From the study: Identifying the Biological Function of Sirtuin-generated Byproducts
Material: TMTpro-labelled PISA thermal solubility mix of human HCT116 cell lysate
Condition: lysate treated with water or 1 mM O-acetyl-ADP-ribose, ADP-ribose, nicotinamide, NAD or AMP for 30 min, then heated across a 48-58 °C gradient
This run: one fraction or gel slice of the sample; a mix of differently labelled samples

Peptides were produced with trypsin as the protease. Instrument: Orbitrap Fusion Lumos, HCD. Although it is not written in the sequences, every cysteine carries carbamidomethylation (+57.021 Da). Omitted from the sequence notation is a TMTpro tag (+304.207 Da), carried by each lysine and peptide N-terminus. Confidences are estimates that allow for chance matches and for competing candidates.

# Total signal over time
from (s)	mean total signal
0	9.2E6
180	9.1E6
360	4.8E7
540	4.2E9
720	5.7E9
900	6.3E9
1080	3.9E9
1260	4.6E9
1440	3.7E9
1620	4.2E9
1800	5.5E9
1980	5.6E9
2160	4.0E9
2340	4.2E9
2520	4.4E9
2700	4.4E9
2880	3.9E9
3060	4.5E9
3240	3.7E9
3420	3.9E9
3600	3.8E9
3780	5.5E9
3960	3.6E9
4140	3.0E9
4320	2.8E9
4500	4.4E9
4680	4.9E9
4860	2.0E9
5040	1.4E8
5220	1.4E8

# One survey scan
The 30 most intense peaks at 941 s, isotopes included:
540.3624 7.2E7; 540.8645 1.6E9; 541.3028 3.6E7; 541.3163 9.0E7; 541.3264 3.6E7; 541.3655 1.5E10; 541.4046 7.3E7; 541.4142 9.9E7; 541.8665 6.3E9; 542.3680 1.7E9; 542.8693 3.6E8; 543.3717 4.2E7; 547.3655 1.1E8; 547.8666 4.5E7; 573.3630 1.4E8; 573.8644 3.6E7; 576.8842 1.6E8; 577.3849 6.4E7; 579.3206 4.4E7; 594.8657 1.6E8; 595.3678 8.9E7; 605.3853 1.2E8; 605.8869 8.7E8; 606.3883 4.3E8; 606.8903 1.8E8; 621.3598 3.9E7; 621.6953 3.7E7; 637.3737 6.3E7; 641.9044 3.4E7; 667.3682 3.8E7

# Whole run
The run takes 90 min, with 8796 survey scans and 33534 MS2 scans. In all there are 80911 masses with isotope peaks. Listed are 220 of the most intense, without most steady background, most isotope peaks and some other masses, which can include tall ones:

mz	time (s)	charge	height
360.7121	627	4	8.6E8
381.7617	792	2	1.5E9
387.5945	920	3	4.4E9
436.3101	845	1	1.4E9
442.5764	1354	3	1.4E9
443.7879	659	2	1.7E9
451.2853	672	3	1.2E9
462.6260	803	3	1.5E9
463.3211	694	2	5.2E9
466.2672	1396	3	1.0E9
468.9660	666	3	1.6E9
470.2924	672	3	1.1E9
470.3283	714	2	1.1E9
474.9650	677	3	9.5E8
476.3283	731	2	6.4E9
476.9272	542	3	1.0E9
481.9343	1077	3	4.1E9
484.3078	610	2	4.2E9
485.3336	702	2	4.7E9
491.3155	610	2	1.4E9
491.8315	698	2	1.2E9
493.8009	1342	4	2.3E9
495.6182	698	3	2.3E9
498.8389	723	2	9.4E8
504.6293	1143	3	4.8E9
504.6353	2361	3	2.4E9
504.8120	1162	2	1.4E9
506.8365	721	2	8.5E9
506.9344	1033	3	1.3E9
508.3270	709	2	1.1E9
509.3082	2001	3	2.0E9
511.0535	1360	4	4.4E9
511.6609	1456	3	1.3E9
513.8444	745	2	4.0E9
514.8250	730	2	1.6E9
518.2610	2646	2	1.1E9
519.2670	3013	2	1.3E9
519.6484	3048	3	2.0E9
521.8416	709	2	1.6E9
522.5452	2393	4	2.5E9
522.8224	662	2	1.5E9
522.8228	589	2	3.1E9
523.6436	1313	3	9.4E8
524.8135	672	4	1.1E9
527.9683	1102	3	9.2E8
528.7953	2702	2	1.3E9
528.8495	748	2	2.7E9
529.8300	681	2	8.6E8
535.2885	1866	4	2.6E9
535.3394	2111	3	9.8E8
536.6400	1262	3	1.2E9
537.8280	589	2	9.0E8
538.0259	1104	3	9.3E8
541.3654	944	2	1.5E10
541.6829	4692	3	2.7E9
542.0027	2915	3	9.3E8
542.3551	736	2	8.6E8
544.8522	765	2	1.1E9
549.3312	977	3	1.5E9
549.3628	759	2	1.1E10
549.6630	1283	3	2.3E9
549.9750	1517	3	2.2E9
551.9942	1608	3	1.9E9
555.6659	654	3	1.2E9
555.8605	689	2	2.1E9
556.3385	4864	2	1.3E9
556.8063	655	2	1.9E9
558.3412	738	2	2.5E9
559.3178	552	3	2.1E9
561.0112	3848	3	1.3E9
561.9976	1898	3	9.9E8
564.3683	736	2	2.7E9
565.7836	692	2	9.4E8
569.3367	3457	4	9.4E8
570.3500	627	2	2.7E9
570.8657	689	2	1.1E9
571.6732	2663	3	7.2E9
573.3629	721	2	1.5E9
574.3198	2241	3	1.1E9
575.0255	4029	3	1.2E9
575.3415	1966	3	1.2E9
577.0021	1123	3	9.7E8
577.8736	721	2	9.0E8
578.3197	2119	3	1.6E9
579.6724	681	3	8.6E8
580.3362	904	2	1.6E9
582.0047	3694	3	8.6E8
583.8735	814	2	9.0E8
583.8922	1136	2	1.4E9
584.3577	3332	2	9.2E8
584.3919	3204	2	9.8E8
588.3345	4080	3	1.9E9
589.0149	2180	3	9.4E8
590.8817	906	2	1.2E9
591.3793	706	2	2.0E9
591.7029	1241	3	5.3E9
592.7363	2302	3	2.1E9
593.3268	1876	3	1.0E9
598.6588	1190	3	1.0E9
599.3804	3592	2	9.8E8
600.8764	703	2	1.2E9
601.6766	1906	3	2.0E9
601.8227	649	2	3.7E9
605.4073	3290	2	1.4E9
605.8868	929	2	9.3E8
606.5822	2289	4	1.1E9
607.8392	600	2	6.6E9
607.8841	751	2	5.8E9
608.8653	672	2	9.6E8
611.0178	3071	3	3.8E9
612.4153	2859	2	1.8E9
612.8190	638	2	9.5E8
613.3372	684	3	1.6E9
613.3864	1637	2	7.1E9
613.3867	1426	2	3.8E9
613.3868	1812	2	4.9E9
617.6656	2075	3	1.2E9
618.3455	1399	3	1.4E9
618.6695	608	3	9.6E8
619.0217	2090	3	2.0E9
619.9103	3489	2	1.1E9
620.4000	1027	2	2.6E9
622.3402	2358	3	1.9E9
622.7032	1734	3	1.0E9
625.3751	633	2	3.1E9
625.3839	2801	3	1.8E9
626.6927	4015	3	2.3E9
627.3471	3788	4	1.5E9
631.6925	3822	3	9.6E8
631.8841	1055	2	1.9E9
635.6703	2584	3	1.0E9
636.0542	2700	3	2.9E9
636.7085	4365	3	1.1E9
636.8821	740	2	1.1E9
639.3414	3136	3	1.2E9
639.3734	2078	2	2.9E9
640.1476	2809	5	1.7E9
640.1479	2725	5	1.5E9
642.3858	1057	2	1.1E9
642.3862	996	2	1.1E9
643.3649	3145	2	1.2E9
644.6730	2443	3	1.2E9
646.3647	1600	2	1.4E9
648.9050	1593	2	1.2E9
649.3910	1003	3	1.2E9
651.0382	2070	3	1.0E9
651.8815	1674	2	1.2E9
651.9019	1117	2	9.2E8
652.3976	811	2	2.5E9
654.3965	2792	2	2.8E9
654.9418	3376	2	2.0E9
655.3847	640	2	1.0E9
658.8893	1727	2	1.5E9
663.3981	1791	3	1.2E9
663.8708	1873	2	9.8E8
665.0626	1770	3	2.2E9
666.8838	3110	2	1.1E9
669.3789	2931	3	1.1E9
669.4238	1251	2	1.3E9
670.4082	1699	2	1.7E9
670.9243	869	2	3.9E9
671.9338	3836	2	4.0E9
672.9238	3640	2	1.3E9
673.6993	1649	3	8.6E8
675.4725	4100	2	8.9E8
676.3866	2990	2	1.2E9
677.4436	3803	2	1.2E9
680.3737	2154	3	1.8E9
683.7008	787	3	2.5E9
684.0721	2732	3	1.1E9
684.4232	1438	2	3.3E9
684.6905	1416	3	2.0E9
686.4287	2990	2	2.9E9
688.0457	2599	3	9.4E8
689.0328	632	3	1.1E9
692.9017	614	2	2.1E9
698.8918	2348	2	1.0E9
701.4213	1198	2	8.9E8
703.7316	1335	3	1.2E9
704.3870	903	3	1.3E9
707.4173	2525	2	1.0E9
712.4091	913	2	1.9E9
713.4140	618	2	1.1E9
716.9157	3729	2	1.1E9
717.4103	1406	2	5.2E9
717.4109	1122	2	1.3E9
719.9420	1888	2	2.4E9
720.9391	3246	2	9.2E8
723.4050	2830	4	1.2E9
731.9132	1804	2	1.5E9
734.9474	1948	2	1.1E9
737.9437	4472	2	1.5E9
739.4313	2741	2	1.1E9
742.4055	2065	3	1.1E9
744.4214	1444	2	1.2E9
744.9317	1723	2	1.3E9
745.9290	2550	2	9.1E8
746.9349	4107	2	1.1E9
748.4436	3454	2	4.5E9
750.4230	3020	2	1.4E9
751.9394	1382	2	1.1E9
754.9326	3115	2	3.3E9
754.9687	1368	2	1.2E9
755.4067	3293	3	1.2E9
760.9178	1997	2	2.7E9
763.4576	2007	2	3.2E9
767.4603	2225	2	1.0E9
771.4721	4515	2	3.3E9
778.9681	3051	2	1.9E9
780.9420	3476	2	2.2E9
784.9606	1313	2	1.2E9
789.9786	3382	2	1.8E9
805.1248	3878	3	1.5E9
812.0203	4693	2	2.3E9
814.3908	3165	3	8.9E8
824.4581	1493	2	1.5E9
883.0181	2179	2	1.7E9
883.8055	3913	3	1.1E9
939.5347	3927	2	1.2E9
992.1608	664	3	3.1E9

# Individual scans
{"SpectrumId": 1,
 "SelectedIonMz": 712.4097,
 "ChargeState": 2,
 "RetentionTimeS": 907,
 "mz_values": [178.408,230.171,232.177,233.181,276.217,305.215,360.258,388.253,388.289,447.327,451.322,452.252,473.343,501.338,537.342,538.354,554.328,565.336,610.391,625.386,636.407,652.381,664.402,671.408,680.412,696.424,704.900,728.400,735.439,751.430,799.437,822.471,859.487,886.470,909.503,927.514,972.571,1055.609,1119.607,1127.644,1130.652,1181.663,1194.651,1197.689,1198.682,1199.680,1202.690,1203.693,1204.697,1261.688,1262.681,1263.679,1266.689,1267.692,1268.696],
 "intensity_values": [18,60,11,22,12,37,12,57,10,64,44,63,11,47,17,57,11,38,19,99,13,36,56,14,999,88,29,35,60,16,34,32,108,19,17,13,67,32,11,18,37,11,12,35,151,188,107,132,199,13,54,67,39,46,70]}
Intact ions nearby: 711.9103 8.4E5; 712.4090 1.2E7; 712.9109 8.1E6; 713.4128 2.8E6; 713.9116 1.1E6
Likeliest peptide: M(ox)IYASSK (confidence 99%)
Fragment ions:
cleaved tag 305.215
y1 451.322
b1 452.252
b2-CH4SO 501.338
a2 537.342
y2 538.354
b2 565.336
y3 625.386
b3-CH4SO 664.402
p-CH4SO^2 680.412
y4 696.424
b3 728.400
b4-CH4SO 735.439
b4 799.437
b5-CH4SO 822.471
y5 859.487
b5 886.470
b6-CH4SO 909.503
y6 972.571

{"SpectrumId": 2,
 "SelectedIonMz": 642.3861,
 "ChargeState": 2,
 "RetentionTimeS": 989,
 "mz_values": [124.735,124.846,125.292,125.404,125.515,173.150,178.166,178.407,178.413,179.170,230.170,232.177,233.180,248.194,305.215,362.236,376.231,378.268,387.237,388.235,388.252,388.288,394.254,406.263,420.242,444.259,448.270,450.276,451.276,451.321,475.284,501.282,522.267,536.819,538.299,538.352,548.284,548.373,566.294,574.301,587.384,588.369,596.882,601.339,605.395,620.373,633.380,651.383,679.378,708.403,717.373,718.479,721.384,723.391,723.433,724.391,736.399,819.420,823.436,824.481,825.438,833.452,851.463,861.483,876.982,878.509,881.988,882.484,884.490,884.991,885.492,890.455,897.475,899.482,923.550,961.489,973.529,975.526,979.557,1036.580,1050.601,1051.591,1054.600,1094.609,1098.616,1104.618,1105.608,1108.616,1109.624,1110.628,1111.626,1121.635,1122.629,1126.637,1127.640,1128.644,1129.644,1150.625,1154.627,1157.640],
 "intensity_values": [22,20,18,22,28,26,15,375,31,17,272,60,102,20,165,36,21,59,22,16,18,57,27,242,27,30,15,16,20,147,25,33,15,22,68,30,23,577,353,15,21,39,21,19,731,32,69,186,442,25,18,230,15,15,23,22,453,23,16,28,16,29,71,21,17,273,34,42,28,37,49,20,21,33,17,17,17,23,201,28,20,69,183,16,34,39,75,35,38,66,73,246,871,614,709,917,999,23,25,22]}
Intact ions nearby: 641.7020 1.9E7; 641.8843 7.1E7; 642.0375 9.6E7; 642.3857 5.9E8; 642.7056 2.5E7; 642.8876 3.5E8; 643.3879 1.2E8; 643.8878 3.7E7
Likeliest peptide: VMGSGPK (confidence 55%) or none of these (confidence 45%)
Fragment ions:
cleaved tag 305.215
y1 451.321
y2 548.373
y3-H2O 587.384
y3-NH3 588.369
y3 605.395
p-H2O^2 633.380
a4 651.383
b4 679.378
a5 708.403
b5 736.399
b6 833.452

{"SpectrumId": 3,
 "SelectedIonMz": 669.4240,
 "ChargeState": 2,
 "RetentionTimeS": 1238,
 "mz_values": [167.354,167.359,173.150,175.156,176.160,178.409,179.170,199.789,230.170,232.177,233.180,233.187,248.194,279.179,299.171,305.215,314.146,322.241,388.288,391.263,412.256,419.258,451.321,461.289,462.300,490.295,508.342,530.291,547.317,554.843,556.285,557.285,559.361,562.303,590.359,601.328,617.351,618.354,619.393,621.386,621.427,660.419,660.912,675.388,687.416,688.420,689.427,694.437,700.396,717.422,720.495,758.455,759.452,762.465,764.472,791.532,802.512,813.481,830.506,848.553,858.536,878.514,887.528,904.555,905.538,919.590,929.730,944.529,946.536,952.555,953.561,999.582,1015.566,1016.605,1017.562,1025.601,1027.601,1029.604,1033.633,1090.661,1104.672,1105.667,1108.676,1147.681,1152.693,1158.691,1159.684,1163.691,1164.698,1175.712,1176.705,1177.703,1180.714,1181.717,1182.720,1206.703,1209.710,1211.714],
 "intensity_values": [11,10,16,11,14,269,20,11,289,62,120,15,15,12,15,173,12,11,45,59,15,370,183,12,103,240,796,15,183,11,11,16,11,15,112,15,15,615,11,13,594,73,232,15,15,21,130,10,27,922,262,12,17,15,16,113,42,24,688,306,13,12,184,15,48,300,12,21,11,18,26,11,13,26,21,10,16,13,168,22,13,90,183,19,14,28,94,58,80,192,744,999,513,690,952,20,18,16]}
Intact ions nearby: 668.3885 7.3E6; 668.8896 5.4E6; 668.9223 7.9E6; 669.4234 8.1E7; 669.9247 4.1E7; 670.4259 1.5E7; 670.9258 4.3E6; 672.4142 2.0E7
Likeliest peptide: NAGAVIGK (confidence 99%)
Fragment ions:
int AGAV 299.171
cleaved tag 305.215
a1 391.263
b1 419.258
y1 451.321
a2 462.300
b2 490.295
y2 508.342
b3-NH3 530.291
b3 547.317
a4 590.359
b4-NH3 601.328
b4 618.354
y3 621.427
p-H2O^2 660.419
p-NH3^2 660.912
a5 689.427
b5-NH3 700.396
b5 717.422
y4 720.495
y5 791.532
a6 802.512
b6-NH3 813.481
b6 830.506
y6 848.553
b7 887.528
y7 919.590

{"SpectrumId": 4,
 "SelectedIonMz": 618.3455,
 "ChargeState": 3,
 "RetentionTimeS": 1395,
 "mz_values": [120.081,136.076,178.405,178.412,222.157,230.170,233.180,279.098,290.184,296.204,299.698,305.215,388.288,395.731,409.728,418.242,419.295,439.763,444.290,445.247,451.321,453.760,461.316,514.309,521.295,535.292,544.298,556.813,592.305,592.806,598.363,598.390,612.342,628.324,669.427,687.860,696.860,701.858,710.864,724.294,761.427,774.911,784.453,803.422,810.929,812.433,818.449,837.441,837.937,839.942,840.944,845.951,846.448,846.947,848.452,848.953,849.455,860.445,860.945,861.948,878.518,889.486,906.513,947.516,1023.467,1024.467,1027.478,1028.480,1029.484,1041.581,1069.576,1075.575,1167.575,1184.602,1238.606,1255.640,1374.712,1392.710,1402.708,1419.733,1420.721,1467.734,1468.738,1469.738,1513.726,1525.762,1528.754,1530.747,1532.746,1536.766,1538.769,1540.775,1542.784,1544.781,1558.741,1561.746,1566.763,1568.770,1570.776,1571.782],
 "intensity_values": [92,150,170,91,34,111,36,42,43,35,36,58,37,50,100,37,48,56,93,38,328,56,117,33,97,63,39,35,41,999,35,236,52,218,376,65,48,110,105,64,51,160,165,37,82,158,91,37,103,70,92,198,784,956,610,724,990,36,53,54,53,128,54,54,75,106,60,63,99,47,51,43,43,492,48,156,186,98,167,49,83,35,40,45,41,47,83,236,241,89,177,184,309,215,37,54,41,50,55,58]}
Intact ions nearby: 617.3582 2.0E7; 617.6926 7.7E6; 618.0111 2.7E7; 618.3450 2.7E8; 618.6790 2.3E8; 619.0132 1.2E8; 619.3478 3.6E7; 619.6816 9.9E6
Likeliest peptide: RPGYGAYDAFK (confidence 99%)
Fragment ions:
imm(F) 120.081
imm(Y) 136.076
y2^2 299.698
cleaved tag 305.215
b5-NH3^2 409.728
b5^2 418.242
b6-NH3^2 445.247
y1 451.321
b6^2 453.760
b1 461.316
b7^2 535.292
b8^2 592.806
b3-NH3 598.363
y2 598.390
p-H2O^3 612.342
b9^2 628.324
y3 669.427
y10-H2O^2 687.860
y10^2 696.860
b10^2 701.858
b4-NH3 761.427
y4 784.453
b5-NH3 818.449
a6 878.518
b6-NH3 889.486
b6 906.513
y5 947.516
a7 1041.581
b7 1069.576
y7 1075.575
b8-NH3 1167.575
b8 1184.602
b9-NH3 1238.606
b9 1255.640
y10-H2O 1374.712
y10 1392.710
b10 1402.708

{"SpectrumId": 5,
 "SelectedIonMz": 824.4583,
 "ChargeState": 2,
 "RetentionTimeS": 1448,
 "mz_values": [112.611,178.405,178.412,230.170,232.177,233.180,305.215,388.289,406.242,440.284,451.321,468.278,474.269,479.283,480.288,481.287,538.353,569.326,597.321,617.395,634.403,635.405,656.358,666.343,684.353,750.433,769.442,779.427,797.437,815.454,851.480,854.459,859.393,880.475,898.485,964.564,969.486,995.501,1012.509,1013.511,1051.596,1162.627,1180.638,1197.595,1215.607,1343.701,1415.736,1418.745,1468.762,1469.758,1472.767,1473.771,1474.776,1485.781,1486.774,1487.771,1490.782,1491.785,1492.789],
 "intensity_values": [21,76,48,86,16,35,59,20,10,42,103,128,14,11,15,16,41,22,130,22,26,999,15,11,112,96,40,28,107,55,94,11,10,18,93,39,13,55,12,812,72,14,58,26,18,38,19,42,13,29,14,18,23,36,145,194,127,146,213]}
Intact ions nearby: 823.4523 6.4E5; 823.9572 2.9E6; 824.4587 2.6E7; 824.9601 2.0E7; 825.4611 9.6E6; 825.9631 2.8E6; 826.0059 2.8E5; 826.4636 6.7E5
Likeliest peptide: YESLTDPSK (confidence 99%)
Fragment ions:
cleaved tag 305.215
a1 440.284
y1 451.321
b1 468.278
y6-NH3^2 474.269
y2 538.353
a2 569.326
b2 597.321
y3-H2O 617.395
y3 635.405
a3 656.358
b3-H2O 666.343
b3 684.353
y4 750.433
a4 769.442
b4-H2O 779.427
b4 797.437
p-H2O^2 815.454
y5 851.480
b5-H2O 880.475
b5 898.485
y6 964.564
b6-H2O 995.501
b6 1013.511
y7 1051.596
y8-H2O 1162.627
y8 1180.638
b8 1197.595

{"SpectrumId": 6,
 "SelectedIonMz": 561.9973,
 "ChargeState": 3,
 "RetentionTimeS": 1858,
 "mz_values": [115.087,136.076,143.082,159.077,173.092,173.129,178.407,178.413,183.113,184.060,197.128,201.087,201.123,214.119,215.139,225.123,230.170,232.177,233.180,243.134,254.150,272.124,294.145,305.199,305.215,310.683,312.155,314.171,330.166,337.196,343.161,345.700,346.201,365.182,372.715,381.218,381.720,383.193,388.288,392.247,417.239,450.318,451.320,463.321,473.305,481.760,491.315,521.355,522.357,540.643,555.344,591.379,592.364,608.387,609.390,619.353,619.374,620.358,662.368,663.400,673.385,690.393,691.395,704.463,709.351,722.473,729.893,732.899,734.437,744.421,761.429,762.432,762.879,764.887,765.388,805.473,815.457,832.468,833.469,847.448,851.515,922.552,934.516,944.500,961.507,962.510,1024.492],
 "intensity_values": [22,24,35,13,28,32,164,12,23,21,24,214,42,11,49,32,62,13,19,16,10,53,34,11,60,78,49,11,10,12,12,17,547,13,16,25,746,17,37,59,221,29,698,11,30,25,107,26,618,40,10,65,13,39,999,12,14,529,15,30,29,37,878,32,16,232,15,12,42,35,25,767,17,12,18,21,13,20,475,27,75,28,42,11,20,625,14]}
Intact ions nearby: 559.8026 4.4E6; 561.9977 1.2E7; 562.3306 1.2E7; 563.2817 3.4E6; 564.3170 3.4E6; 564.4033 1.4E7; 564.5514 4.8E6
Likeliest peptide: SVEAAAELSAK (confidence 99%)
Fragment ions:
int AA-CO 115.087
int AA 143.082
int SA 159.077
int EA-CO 173.092
int LS-CO 173.129
int LS-H2O 183.113
int EA 201.087
int LS 201.123
int AAA 214.119
int EL-CO 215.139
int EL-H2O 225.123
int EL 243.134
int EAA 272.124
y3^2 305.199
cleaved tag 305.215
int ELS-H2O 312.155
int AEL 314.171
int ELS 330.166
int EAAA 343.161
b1 392.247
y1 451.320
a2 463.321
b2-H2O 473.305
b2 491.315
y2 522.357
y3-H2O 591.379
a3 592.364
y3 609.390
b3 620.358
a4 663.400
b4-H2O 673.385
b4 691.395
y4-H2O 704.463
y4 722.473
a5 734.437
b5-H2O 744.421
b5 762.432
a6 805.473
b6-H2O 815.457
b6 833.469
y5 851.515
y6 922.552
a7 934.516
b7-H2O 944.500
b7 962.510

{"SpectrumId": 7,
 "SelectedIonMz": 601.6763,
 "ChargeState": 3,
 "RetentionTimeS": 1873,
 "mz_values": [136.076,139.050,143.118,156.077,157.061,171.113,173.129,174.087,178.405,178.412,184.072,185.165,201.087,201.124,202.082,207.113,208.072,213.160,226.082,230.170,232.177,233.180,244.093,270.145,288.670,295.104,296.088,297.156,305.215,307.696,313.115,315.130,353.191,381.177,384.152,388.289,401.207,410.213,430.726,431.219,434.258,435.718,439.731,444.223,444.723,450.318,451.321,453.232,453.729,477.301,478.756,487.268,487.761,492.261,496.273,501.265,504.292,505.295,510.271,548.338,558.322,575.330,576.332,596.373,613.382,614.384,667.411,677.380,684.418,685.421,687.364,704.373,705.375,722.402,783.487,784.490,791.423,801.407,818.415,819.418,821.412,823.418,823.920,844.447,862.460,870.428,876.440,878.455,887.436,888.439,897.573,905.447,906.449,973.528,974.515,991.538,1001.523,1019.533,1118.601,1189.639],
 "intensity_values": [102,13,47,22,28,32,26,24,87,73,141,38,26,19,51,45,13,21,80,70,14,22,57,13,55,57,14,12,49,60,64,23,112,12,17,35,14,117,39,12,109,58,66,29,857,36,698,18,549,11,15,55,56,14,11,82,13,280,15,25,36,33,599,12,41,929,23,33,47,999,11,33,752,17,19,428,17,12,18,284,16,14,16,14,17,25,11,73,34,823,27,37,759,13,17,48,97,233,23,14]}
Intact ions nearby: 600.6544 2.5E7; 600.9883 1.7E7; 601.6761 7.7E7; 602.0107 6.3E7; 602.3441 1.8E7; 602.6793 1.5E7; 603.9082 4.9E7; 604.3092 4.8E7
Likeliest peptide: EAAENSLVAYK (confidence 99%)
Fragment ions:
imm(Y) 136.076
int VA-CO 143.118
int VA 171.113
int SL-CO 173.129
int NS-CO 174.087
int NS-H2O 184.072
int LV-CO 185.165
int AE 201.087
int SL 201.124
int NS 202.082
int LV 213.160
int EN-H2O 226.082
int EN 244.093
cleaved tag 305.215
y2^2 307.696
int AEN 315.130
b1 434.258
y1 451.321
a2 477.301
b2 505.295
a3 548.338
b3-H2O 558.322
b3 576.332
y2-H2O 596.373
y2 614.384
y3-H2O 667.411
a4 677.380
y3 685.421
b4-H2O 687.364
b4 705.375
y4 784.490
a5 791.423
b5-H2O 801.407
b5 819.418
a6 878.455
b6-H2O 888.439
y5 897.573
b6 906.449
a7 991.538
b7-H2O 1001.523
b7 1019.533
b8 1118.601
b9 1189.639

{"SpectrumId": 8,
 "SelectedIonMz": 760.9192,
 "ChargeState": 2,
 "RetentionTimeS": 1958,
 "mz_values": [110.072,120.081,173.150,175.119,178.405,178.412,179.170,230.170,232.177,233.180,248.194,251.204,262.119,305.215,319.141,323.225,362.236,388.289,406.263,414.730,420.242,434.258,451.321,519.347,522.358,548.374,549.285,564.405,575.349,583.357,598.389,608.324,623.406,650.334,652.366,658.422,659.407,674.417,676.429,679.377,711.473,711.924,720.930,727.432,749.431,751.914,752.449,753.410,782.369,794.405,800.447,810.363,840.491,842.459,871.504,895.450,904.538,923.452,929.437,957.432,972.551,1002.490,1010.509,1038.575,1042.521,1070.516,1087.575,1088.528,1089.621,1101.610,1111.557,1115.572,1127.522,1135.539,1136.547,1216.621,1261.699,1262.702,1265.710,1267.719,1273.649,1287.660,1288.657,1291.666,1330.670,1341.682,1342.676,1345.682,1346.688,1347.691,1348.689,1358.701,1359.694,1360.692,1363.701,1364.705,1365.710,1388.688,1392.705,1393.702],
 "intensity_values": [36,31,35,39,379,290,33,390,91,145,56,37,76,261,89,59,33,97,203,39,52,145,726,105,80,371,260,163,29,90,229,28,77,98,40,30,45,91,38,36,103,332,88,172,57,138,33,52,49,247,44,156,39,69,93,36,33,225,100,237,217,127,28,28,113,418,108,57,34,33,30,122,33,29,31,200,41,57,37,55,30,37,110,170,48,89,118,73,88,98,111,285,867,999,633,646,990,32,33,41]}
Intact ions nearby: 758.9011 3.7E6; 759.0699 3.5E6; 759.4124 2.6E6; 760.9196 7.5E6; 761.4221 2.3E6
Likeliest peptide: EDTCFLK (confidence 99%)
Fragment ions:
imm(F) 120.081
cleaved tag 305.215
a1 406.263
b1 434.258
y1 451.321
b2 549.285
y2 564.405
b3 650.334
y3 711.473
p-H2O^2 751.914
a4 782.369
b4 810.363
y4 871.504
a5 929.437
b5 957.432
y5 972.551
a6 1042.521
b6 1070.516
y6 1087.575

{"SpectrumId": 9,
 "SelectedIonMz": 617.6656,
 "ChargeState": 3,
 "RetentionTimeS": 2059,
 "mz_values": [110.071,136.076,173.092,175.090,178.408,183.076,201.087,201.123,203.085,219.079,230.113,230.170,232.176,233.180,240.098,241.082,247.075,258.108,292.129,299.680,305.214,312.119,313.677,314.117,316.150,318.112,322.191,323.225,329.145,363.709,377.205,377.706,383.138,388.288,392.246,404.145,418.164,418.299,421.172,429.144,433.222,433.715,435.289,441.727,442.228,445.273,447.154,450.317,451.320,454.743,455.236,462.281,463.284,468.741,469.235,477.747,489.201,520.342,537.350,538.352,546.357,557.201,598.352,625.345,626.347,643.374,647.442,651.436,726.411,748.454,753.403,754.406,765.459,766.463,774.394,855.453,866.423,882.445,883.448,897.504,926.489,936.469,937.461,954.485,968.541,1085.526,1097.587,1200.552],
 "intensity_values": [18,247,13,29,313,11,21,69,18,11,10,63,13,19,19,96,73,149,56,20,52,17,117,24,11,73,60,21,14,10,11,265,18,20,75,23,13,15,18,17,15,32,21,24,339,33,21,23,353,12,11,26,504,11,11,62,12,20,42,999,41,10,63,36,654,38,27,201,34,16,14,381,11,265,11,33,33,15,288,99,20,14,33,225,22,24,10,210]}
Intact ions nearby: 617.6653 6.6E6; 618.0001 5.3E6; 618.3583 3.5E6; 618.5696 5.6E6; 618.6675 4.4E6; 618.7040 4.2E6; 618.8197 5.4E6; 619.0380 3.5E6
Likeliest peptide: SAYQEAMDISK (confidence 99%)
Fragment ions:
imm(Y) 136.076
int EA-CO 173.092
int AM-CO 175.090
int EA-H2O 183.076
int EA 201.087
int IS 201.123
int AM 203.085
int MD-CO 219.079
int QE-CO 230.113
int QE-H2O 240.098
int MD 247.075
int QE 258.108
int YQ 292.129
cleaved tag 305.214
int DIS 316.150
int AMD 318.112
int QEA 329.145
b1 392.246
int YQE 421.172
a2 435.289
b2-H2O 445.273
int EAMD 447.154
y1 451.320
b2 463.284
y2-H2O 520.342
y2 538.352
a3 598.352
b3 626.347
y3 651.436
a4 726.411
y4-H2O 748.454
b4 754.406
y4 766.463
a5 855.453
b5-NH3 866.423
b5 883.448
y5 897.504
a6 926.489
b6-H2O 936.469
b6-NH3 937.461
b6 954.485
y6 968.541
b7 1085.526
y7 1097.587
b8 1200.552

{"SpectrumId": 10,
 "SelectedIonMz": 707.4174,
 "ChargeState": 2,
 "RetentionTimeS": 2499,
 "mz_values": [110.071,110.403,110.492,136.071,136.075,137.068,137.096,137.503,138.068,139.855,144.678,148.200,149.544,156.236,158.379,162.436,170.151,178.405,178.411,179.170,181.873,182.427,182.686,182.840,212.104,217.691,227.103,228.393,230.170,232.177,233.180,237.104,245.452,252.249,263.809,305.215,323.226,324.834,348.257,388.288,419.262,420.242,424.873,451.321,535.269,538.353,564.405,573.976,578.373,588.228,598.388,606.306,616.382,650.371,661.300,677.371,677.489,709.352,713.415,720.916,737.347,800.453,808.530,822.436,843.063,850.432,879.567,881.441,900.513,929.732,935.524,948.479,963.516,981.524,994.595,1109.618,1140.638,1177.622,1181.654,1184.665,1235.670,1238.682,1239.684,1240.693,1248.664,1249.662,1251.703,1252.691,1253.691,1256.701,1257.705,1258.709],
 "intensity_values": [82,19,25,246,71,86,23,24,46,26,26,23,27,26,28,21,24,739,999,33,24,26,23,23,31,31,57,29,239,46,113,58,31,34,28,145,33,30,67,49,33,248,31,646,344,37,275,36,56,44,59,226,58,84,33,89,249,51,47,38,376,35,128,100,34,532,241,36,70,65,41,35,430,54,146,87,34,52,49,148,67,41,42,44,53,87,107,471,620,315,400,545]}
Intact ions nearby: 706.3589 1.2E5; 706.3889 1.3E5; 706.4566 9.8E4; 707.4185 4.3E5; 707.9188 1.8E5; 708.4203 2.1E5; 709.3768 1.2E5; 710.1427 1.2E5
Likeliest peptide: DDAMLLK (confidence 99%)
Fragment ions:
cleaved tag 305.215
b1 420.242
y1 451.321
b2 535.269
y2 564.405
b3 606.306
y3 677.489
a4 709.352
b4 737.347
y4 808.530
a5 822.436
b5 850.432
y5 879.567
a6 935.524
b6 963.516
y6 994.595

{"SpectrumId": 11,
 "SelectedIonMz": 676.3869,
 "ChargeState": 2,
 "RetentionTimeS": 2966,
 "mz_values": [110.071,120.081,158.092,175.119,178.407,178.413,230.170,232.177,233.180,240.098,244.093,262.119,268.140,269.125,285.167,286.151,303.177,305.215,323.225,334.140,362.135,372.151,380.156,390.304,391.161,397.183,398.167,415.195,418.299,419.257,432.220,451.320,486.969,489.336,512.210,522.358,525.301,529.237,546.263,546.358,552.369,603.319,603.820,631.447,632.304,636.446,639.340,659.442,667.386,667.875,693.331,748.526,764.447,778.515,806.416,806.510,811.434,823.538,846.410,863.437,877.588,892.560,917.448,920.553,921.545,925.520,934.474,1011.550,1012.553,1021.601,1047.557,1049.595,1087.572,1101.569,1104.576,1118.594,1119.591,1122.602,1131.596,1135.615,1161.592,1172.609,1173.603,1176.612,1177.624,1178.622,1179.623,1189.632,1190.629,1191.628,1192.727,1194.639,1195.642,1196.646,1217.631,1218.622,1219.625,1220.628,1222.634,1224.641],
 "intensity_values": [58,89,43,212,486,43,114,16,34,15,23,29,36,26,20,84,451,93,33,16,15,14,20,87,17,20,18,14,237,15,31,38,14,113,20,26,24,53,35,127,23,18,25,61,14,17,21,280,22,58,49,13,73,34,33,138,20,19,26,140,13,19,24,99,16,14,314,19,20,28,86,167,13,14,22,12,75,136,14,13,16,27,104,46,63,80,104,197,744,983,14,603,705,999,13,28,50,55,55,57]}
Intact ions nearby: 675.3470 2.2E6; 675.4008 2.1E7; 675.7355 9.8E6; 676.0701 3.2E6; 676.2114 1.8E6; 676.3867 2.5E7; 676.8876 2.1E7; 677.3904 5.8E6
Likeliest peptide: LAGLFNEQR (confidence 99%)
Fragment ions:
imm(F) 120.081
y1-NH3 158.092
y1 175.119
y2-H2O 285.167
y2-NH3 286.151
y2 303.177
cleaved tag 305.215
int NEQ 372.151
a1 390.304
int FNE 391.161
y3-NH3 415.195
b1 418.299
y3 432.220
b2 489.336
y4-NH3 529.237
y4 546.263
b3 546.358
a4 631.447
b4 659.442
p-H2O^2 667.386
p-NH3^2 667.875
y5 693.331
a5 778.515
y6 806.416
b5 806.510
y7-NH3 846.410
y7 863.437
a6 892.560
y8-NH3 917.448
b6 920.553
y8 934.474
a7 1021.601
b7 1049.595

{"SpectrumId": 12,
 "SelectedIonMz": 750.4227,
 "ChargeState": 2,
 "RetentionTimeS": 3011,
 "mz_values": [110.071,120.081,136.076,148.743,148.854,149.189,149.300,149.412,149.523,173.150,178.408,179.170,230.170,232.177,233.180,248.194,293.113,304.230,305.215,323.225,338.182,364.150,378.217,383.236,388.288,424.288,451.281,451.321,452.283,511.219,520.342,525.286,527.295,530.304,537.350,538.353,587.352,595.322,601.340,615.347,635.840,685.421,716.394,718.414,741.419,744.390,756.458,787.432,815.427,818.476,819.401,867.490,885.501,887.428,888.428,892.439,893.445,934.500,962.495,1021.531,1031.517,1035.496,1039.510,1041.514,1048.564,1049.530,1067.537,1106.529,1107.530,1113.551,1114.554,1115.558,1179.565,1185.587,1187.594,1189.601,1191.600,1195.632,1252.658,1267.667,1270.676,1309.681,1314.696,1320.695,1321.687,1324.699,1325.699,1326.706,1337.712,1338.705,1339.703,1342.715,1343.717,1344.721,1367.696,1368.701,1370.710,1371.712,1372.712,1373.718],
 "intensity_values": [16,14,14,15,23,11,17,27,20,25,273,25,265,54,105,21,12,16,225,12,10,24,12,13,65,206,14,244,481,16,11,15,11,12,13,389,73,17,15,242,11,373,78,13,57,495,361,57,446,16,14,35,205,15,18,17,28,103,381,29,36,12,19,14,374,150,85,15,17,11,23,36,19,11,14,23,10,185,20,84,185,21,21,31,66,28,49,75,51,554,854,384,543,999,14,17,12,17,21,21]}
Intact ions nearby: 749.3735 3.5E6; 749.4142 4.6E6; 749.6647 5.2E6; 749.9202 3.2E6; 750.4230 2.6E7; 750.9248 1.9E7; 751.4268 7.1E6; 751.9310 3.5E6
Likeliest peptide: FYEAFSK (confidence 99%)
Fragment ions:
imm(F) 120.081
imm(Y) 136.076
int YE 293.113
cleaved tag 305.215
int YEA 364.150
a1 424.288
y1 451.321
b1 452.283
int YEAF 511.219
y2-H2O 520.342
y2 538.353
a2 587.352
b2 615.347
y3 685.421
a3 716.394
p-H2O^2 741.419
b3 744.390
y4 756.458
a4 787.432
b4 815.427
y5-H2O 867.490
y5 885.501
a5 934.500
b5 962.495
a6 1021.531
b6-H2O 1031.517
y6 1048.564
b6 1049.530

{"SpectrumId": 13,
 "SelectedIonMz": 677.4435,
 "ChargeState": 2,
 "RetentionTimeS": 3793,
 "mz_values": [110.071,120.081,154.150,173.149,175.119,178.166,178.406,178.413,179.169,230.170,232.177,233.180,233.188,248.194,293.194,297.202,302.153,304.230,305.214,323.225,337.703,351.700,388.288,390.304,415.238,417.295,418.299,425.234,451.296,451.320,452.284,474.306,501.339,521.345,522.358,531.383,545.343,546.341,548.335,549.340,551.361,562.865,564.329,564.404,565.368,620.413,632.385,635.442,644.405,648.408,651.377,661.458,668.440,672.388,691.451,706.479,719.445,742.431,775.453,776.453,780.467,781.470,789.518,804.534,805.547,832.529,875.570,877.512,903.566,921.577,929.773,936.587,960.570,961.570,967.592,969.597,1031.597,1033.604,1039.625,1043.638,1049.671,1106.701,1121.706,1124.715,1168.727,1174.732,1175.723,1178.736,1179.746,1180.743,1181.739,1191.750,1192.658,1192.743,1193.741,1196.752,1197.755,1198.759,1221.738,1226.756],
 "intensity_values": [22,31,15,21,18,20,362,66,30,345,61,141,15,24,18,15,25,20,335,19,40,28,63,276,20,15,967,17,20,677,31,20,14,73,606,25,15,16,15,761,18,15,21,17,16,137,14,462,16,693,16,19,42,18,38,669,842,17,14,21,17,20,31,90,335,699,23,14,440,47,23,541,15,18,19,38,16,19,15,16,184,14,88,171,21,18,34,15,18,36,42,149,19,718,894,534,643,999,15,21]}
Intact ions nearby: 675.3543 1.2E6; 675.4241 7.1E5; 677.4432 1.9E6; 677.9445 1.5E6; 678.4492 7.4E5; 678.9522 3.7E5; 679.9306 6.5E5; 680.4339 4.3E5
Likeliest peptide: LMVALAK (confidence 99%)
Fragment ions:
int MVA 302.153
cleaved tag 305.214
a1 390.304
int MVAL 415.238
b1 418.299
y1 451.320
a2 521.345
y2 522.358
b2 549.340
a3 620.413
y3 635.442
b3 648.408
p-H2O^2 668.440
a4 691.451
y4 706.479
b4 719.445
a5 804.534
y5 805.547
b5 832.529
a6 875.570
b6 903.566
y6 936.587

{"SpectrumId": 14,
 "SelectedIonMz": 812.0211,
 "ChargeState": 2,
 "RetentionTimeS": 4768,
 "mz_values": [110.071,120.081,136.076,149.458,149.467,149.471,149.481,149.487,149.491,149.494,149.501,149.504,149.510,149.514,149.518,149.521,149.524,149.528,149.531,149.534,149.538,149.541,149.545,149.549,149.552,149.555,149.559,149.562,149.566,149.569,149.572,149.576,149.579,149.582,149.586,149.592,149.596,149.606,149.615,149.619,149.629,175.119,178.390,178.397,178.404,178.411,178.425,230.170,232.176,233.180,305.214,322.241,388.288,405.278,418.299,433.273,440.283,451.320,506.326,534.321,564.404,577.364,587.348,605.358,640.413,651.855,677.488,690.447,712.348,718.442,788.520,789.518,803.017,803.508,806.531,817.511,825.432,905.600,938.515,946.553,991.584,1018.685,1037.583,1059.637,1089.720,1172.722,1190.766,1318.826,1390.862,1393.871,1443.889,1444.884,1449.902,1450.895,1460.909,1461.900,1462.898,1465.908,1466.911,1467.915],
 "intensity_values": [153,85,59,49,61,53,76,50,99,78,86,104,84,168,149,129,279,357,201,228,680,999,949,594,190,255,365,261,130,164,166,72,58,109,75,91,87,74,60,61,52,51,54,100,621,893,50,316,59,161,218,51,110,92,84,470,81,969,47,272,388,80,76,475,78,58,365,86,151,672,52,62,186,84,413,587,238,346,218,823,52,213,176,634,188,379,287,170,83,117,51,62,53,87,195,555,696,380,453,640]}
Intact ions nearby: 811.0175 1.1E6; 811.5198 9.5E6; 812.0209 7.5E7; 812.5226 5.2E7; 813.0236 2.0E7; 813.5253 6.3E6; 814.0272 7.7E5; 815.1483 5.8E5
Likeliest peptide: QTALVELLK (confidence 99%)
Fragment ions:
cleaved tag 305.214
a1 405.278
b1 433.273
y1 451.320
a2 506.326
b2 534.321
y2 564.404
a3 577.364
b3-H2O 587.348
b3 605.358
y3 677.488
a4 690.447
b4 718.442
y4-H2O 788.520
a5 789.518
p-H2O^2 803.017
p-NH3^2 803.508
y4 806.531
b5 817.511
y5 905.600
b6 946.553
y6 1018.685
b7 1059.637
y7 1089.720
b8 1172.722
y8 1190.766

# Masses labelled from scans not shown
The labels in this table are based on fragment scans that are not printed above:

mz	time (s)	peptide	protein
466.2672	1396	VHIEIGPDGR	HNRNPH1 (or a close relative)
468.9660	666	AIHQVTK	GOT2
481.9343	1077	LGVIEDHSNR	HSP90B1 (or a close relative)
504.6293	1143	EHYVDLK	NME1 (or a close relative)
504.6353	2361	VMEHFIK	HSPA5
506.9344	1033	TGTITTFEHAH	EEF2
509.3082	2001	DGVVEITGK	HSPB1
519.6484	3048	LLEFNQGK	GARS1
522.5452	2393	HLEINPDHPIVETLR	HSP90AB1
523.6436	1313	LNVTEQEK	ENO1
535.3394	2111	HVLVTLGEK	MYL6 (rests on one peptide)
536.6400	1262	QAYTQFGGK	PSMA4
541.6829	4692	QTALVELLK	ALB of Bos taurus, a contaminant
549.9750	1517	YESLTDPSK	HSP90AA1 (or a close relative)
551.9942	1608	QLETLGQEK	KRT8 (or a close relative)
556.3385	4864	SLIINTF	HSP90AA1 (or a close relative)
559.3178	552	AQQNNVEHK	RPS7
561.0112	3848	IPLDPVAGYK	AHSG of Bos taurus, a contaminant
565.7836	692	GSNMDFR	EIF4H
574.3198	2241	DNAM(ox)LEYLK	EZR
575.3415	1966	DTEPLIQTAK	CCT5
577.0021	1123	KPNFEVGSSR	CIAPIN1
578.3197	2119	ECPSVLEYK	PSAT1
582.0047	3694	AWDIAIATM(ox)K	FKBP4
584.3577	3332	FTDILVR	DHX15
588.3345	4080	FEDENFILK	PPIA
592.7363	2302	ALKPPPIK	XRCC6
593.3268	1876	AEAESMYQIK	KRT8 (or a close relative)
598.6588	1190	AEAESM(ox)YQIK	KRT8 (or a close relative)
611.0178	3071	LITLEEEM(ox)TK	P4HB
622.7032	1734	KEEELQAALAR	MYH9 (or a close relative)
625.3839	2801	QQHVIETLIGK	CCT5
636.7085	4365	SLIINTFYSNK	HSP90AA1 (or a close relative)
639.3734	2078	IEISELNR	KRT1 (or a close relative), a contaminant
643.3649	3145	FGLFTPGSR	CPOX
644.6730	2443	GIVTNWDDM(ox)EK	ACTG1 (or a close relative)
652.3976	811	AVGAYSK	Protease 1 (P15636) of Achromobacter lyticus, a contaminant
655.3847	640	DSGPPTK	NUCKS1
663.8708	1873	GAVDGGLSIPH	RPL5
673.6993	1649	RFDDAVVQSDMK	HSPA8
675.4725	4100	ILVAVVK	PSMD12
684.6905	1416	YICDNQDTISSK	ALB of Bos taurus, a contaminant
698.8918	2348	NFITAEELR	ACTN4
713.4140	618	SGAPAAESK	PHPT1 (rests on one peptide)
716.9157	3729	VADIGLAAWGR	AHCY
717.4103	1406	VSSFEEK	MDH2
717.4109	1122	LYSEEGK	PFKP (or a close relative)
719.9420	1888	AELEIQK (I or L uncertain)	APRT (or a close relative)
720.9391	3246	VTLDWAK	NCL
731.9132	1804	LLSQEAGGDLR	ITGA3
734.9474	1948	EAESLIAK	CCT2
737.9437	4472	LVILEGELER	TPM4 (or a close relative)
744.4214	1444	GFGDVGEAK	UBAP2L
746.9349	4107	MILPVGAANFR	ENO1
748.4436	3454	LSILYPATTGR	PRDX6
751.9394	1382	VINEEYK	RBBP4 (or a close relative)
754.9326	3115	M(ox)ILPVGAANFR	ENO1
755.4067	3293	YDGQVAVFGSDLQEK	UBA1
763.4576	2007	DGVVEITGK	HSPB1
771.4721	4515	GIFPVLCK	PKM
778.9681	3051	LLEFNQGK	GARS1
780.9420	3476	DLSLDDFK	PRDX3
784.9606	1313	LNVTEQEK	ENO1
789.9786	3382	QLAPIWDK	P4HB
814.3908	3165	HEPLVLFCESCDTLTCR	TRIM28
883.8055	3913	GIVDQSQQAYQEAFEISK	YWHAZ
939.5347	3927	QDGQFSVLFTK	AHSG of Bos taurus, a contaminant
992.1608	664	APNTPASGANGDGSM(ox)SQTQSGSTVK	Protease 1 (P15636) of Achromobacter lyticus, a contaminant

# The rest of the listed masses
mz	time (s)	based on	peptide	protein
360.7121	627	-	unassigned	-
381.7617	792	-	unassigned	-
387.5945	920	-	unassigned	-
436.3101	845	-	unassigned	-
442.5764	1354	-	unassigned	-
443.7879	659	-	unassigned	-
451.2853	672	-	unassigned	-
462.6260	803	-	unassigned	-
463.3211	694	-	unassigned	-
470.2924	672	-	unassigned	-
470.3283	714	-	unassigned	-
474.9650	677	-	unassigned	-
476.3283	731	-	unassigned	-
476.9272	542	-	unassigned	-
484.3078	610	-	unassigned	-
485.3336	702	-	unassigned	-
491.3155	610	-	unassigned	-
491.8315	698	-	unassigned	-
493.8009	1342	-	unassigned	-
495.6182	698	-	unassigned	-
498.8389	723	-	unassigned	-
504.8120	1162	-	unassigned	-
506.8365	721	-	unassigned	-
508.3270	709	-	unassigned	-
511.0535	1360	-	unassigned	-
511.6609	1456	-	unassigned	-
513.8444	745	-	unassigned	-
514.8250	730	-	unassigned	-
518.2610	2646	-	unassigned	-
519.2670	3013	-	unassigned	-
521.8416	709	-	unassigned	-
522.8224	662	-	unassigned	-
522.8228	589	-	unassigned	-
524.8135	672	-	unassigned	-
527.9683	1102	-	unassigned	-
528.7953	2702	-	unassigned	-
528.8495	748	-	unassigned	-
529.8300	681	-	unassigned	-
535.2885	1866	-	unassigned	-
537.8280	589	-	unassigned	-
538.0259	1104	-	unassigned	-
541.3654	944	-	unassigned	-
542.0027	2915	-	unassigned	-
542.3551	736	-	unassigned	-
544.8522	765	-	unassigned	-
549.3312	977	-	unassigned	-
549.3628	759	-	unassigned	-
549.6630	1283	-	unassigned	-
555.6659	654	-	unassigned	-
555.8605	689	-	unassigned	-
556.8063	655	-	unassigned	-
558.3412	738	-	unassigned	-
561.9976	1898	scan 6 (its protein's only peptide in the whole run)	SVEAAAELSAK	PTMS (rests on one peptide)
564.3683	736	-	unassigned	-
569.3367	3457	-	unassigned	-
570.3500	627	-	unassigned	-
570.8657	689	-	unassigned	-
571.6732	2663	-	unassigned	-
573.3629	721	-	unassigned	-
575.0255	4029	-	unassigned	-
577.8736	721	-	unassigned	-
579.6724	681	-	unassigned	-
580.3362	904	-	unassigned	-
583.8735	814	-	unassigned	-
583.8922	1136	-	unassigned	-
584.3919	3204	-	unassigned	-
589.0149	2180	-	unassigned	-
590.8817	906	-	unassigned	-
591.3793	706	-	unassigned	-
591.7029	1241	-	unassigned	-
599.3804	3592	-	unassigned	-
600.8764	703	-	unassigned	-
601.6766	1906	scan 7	EAAENSLVAYK	YWHAE
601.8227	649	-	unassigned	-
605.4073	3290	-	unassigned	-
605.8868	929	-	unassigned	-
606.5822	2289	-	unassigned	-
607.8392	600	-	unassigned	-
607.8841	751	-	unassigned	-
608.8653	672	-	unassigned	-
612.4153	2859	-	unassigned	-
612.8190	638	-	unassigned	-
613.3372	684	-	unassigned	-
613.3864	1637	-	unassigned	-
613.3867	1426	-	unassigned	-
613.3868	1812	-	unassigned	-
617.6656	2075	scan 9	SAYQEAMDISK	SFN
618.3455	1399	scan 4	RPGYGAYDAFK	EIF2S1
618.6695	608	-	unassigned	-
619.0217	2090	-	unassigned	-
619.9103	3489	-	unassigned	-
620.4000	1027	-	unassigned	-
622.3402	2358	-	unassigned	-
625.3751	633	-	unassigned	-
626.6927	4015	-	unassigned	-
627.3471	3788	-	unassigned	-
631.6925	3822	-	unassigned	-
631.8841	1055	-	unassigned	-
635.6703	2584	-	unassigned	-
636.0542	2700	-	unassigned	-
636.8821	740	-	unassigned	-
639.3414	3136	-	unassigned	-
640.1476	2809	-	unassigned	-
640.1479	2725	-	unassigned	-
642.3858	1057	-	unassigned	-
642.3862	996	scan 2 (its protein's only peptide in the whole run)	VMGSGPK (uncertain)	SMG8, if the peptide is right (rests on one peptide)
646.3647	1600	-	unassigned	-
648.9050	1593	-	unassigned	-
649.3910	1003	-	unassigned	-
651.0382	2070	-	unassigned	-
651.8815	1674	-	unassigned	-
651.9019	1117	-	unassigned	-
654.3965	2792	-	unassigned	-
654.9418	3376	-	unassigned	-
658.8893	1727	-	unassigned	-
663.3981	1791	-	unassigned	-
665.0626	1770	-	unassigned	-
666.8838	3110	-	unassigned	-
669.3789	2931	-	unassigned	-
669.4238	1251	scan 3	NAGAVIGK	HNRNPK
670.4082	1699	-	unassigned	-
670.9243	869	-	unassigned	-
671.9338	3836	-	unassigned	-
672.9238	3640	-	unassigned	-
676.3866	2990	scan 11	LAGLFNEQR	HYOU1
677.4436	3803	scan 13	LMVALAK	ANXA2 (or a close relative)
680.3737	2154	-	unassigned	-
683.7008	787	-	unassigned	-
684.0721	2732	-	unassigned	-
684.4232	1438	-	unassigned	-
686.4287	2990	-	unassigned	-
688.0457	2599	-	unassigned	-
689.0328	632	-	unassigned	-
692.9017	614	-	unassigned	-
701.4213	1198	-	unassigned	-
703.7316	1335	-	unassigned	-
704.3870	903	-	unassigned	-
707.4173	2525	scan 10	DDAMLLK	HSPD1
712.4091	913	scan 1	M(ox)IYASSK	CFL1 (or a close relative)
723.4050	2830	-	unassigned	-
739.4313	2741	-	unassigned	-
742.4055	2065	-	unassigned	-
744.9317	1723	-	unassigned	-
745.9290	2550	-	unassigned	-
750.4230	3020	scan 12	FYEAFSK	HSP90AB1
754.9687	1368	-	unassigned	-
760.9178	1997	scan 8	EDTCFLK	TAX1BP1
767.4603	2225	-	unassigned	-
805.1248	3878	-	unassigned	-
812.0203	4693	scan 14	QTALVELLK	ALB of Bos taurus, a contaminant
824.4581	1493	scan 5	YESLTDPSK	HSP90AA1 (or a close relative)
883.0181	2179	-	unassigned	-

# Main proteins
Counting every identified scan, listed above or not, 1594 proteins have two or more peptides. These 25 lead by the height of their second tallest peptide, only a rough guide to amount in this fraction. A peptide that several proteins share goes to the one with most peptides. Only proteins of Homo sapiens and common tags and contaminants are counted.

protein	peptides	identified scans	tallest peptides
Elongation factor 2 (EEF2, P13639)	25	48	3.9E9 2.7E9 1.3E9
Protease 1 (P15636, Achromobacter lyticus), a common contaminant	18	29	3.1E9 2.5E9 3.0E8
Albumin (ALB, P02769, Bos taurus), a common contaminant	16	46	2.7E9 2.0E9 5.2E8
Protein disulfide-isomerase (P4HB, P07237)	12	41	3.8E9 1.8E9 2.8E8
Triosephosphate isomerase (TPI1, P60174)	12	15	2.3E9 1.6E9 5.7E7
Heat shock protein HSP 90-beta (HSP90AB1, P08238)	14	30	2.5E9 1.4E9 2.9E8
Heat shock protein HSP 90-alpha (HSP90AA1, P07900)	35	75	2.2E9 1.3E9 1.1E9
Alpha-enolase (ENO1, P06733)	25	84	3.3E9 1.2E9 3.0E8
Alpha-2-HS-glycoprotein (AHSG, P12763, Bos taurus), a common contaminant	10	46	1.3E9 1.2E9 9.3E7
Ubiquitin-like modifier-activating enzyme 1 (UBA1, P22314)	20	32	1.2E9 1.2E9 2.5E8
T-complex protein 1 subunit epsilon (CCT5, P48643)	17	24	1.8E9 1.2E9 2.2E8
Keratin, type II cytoskeletal 8 (KRT8, P05787)	17	67	1.9E9 1.0E9 2.7E8
60 kDa heat shock protein, mitochondrial (HSPD1, P10809)	17	40	4.8E9 1.0E9 4.3E8
Myosin-9 (MYH9, P35579)	13	29	1.2E9 1.0E9 3.7E8
Adenosylhomocysteinase (AHCY, P23526)	8	18	1.1E9 9.6E8 1.8E7
14-3-3 protein zeta/delta (YWHAZ, P63104)	4	39	1.1E9 8.3E8 6.4E7
Heat shock cognate 71 kDa protein (HSPA8, P11142)	28	41	8.6E8 7.7E8 4.5E8
Endoplasmic reticulum chaperone BiP (HSPA5, P11021)	15	28	2.4E9 7.0E8 4.6E8
N-alpha-acetyltransferase 15, NatA auxiliary subunit (NAA15, Q9BXJ9)	8	10	6.6E8 6.2E8 2.6E8
Glycogen phosphorylase, liver form (PYGL, P06737)	2	3	8.4E8 5.6E8
Leukotriene A-4 hydrolase (LTA4H, P09960)	6	15	5.9E8 5.1E8 1.4E7
T-complex protein 1 subunit delta (CCT4, P50991)	10	16	8.2E8 4.8E8 1.6E8
14-3-3 protein beta/alpha (YWHAB, P31946)	5	5	1.1E9 4.7E8 2.4E7
Ezrin (EZR, P15311)	16	27	1.1E9 4.6E8 1.8E8
Small nuclear ribonucleoprotein-associated proteins B and B' (SNRPB, P14678) (or a close relative)	2	4	5.1E8 4.2E8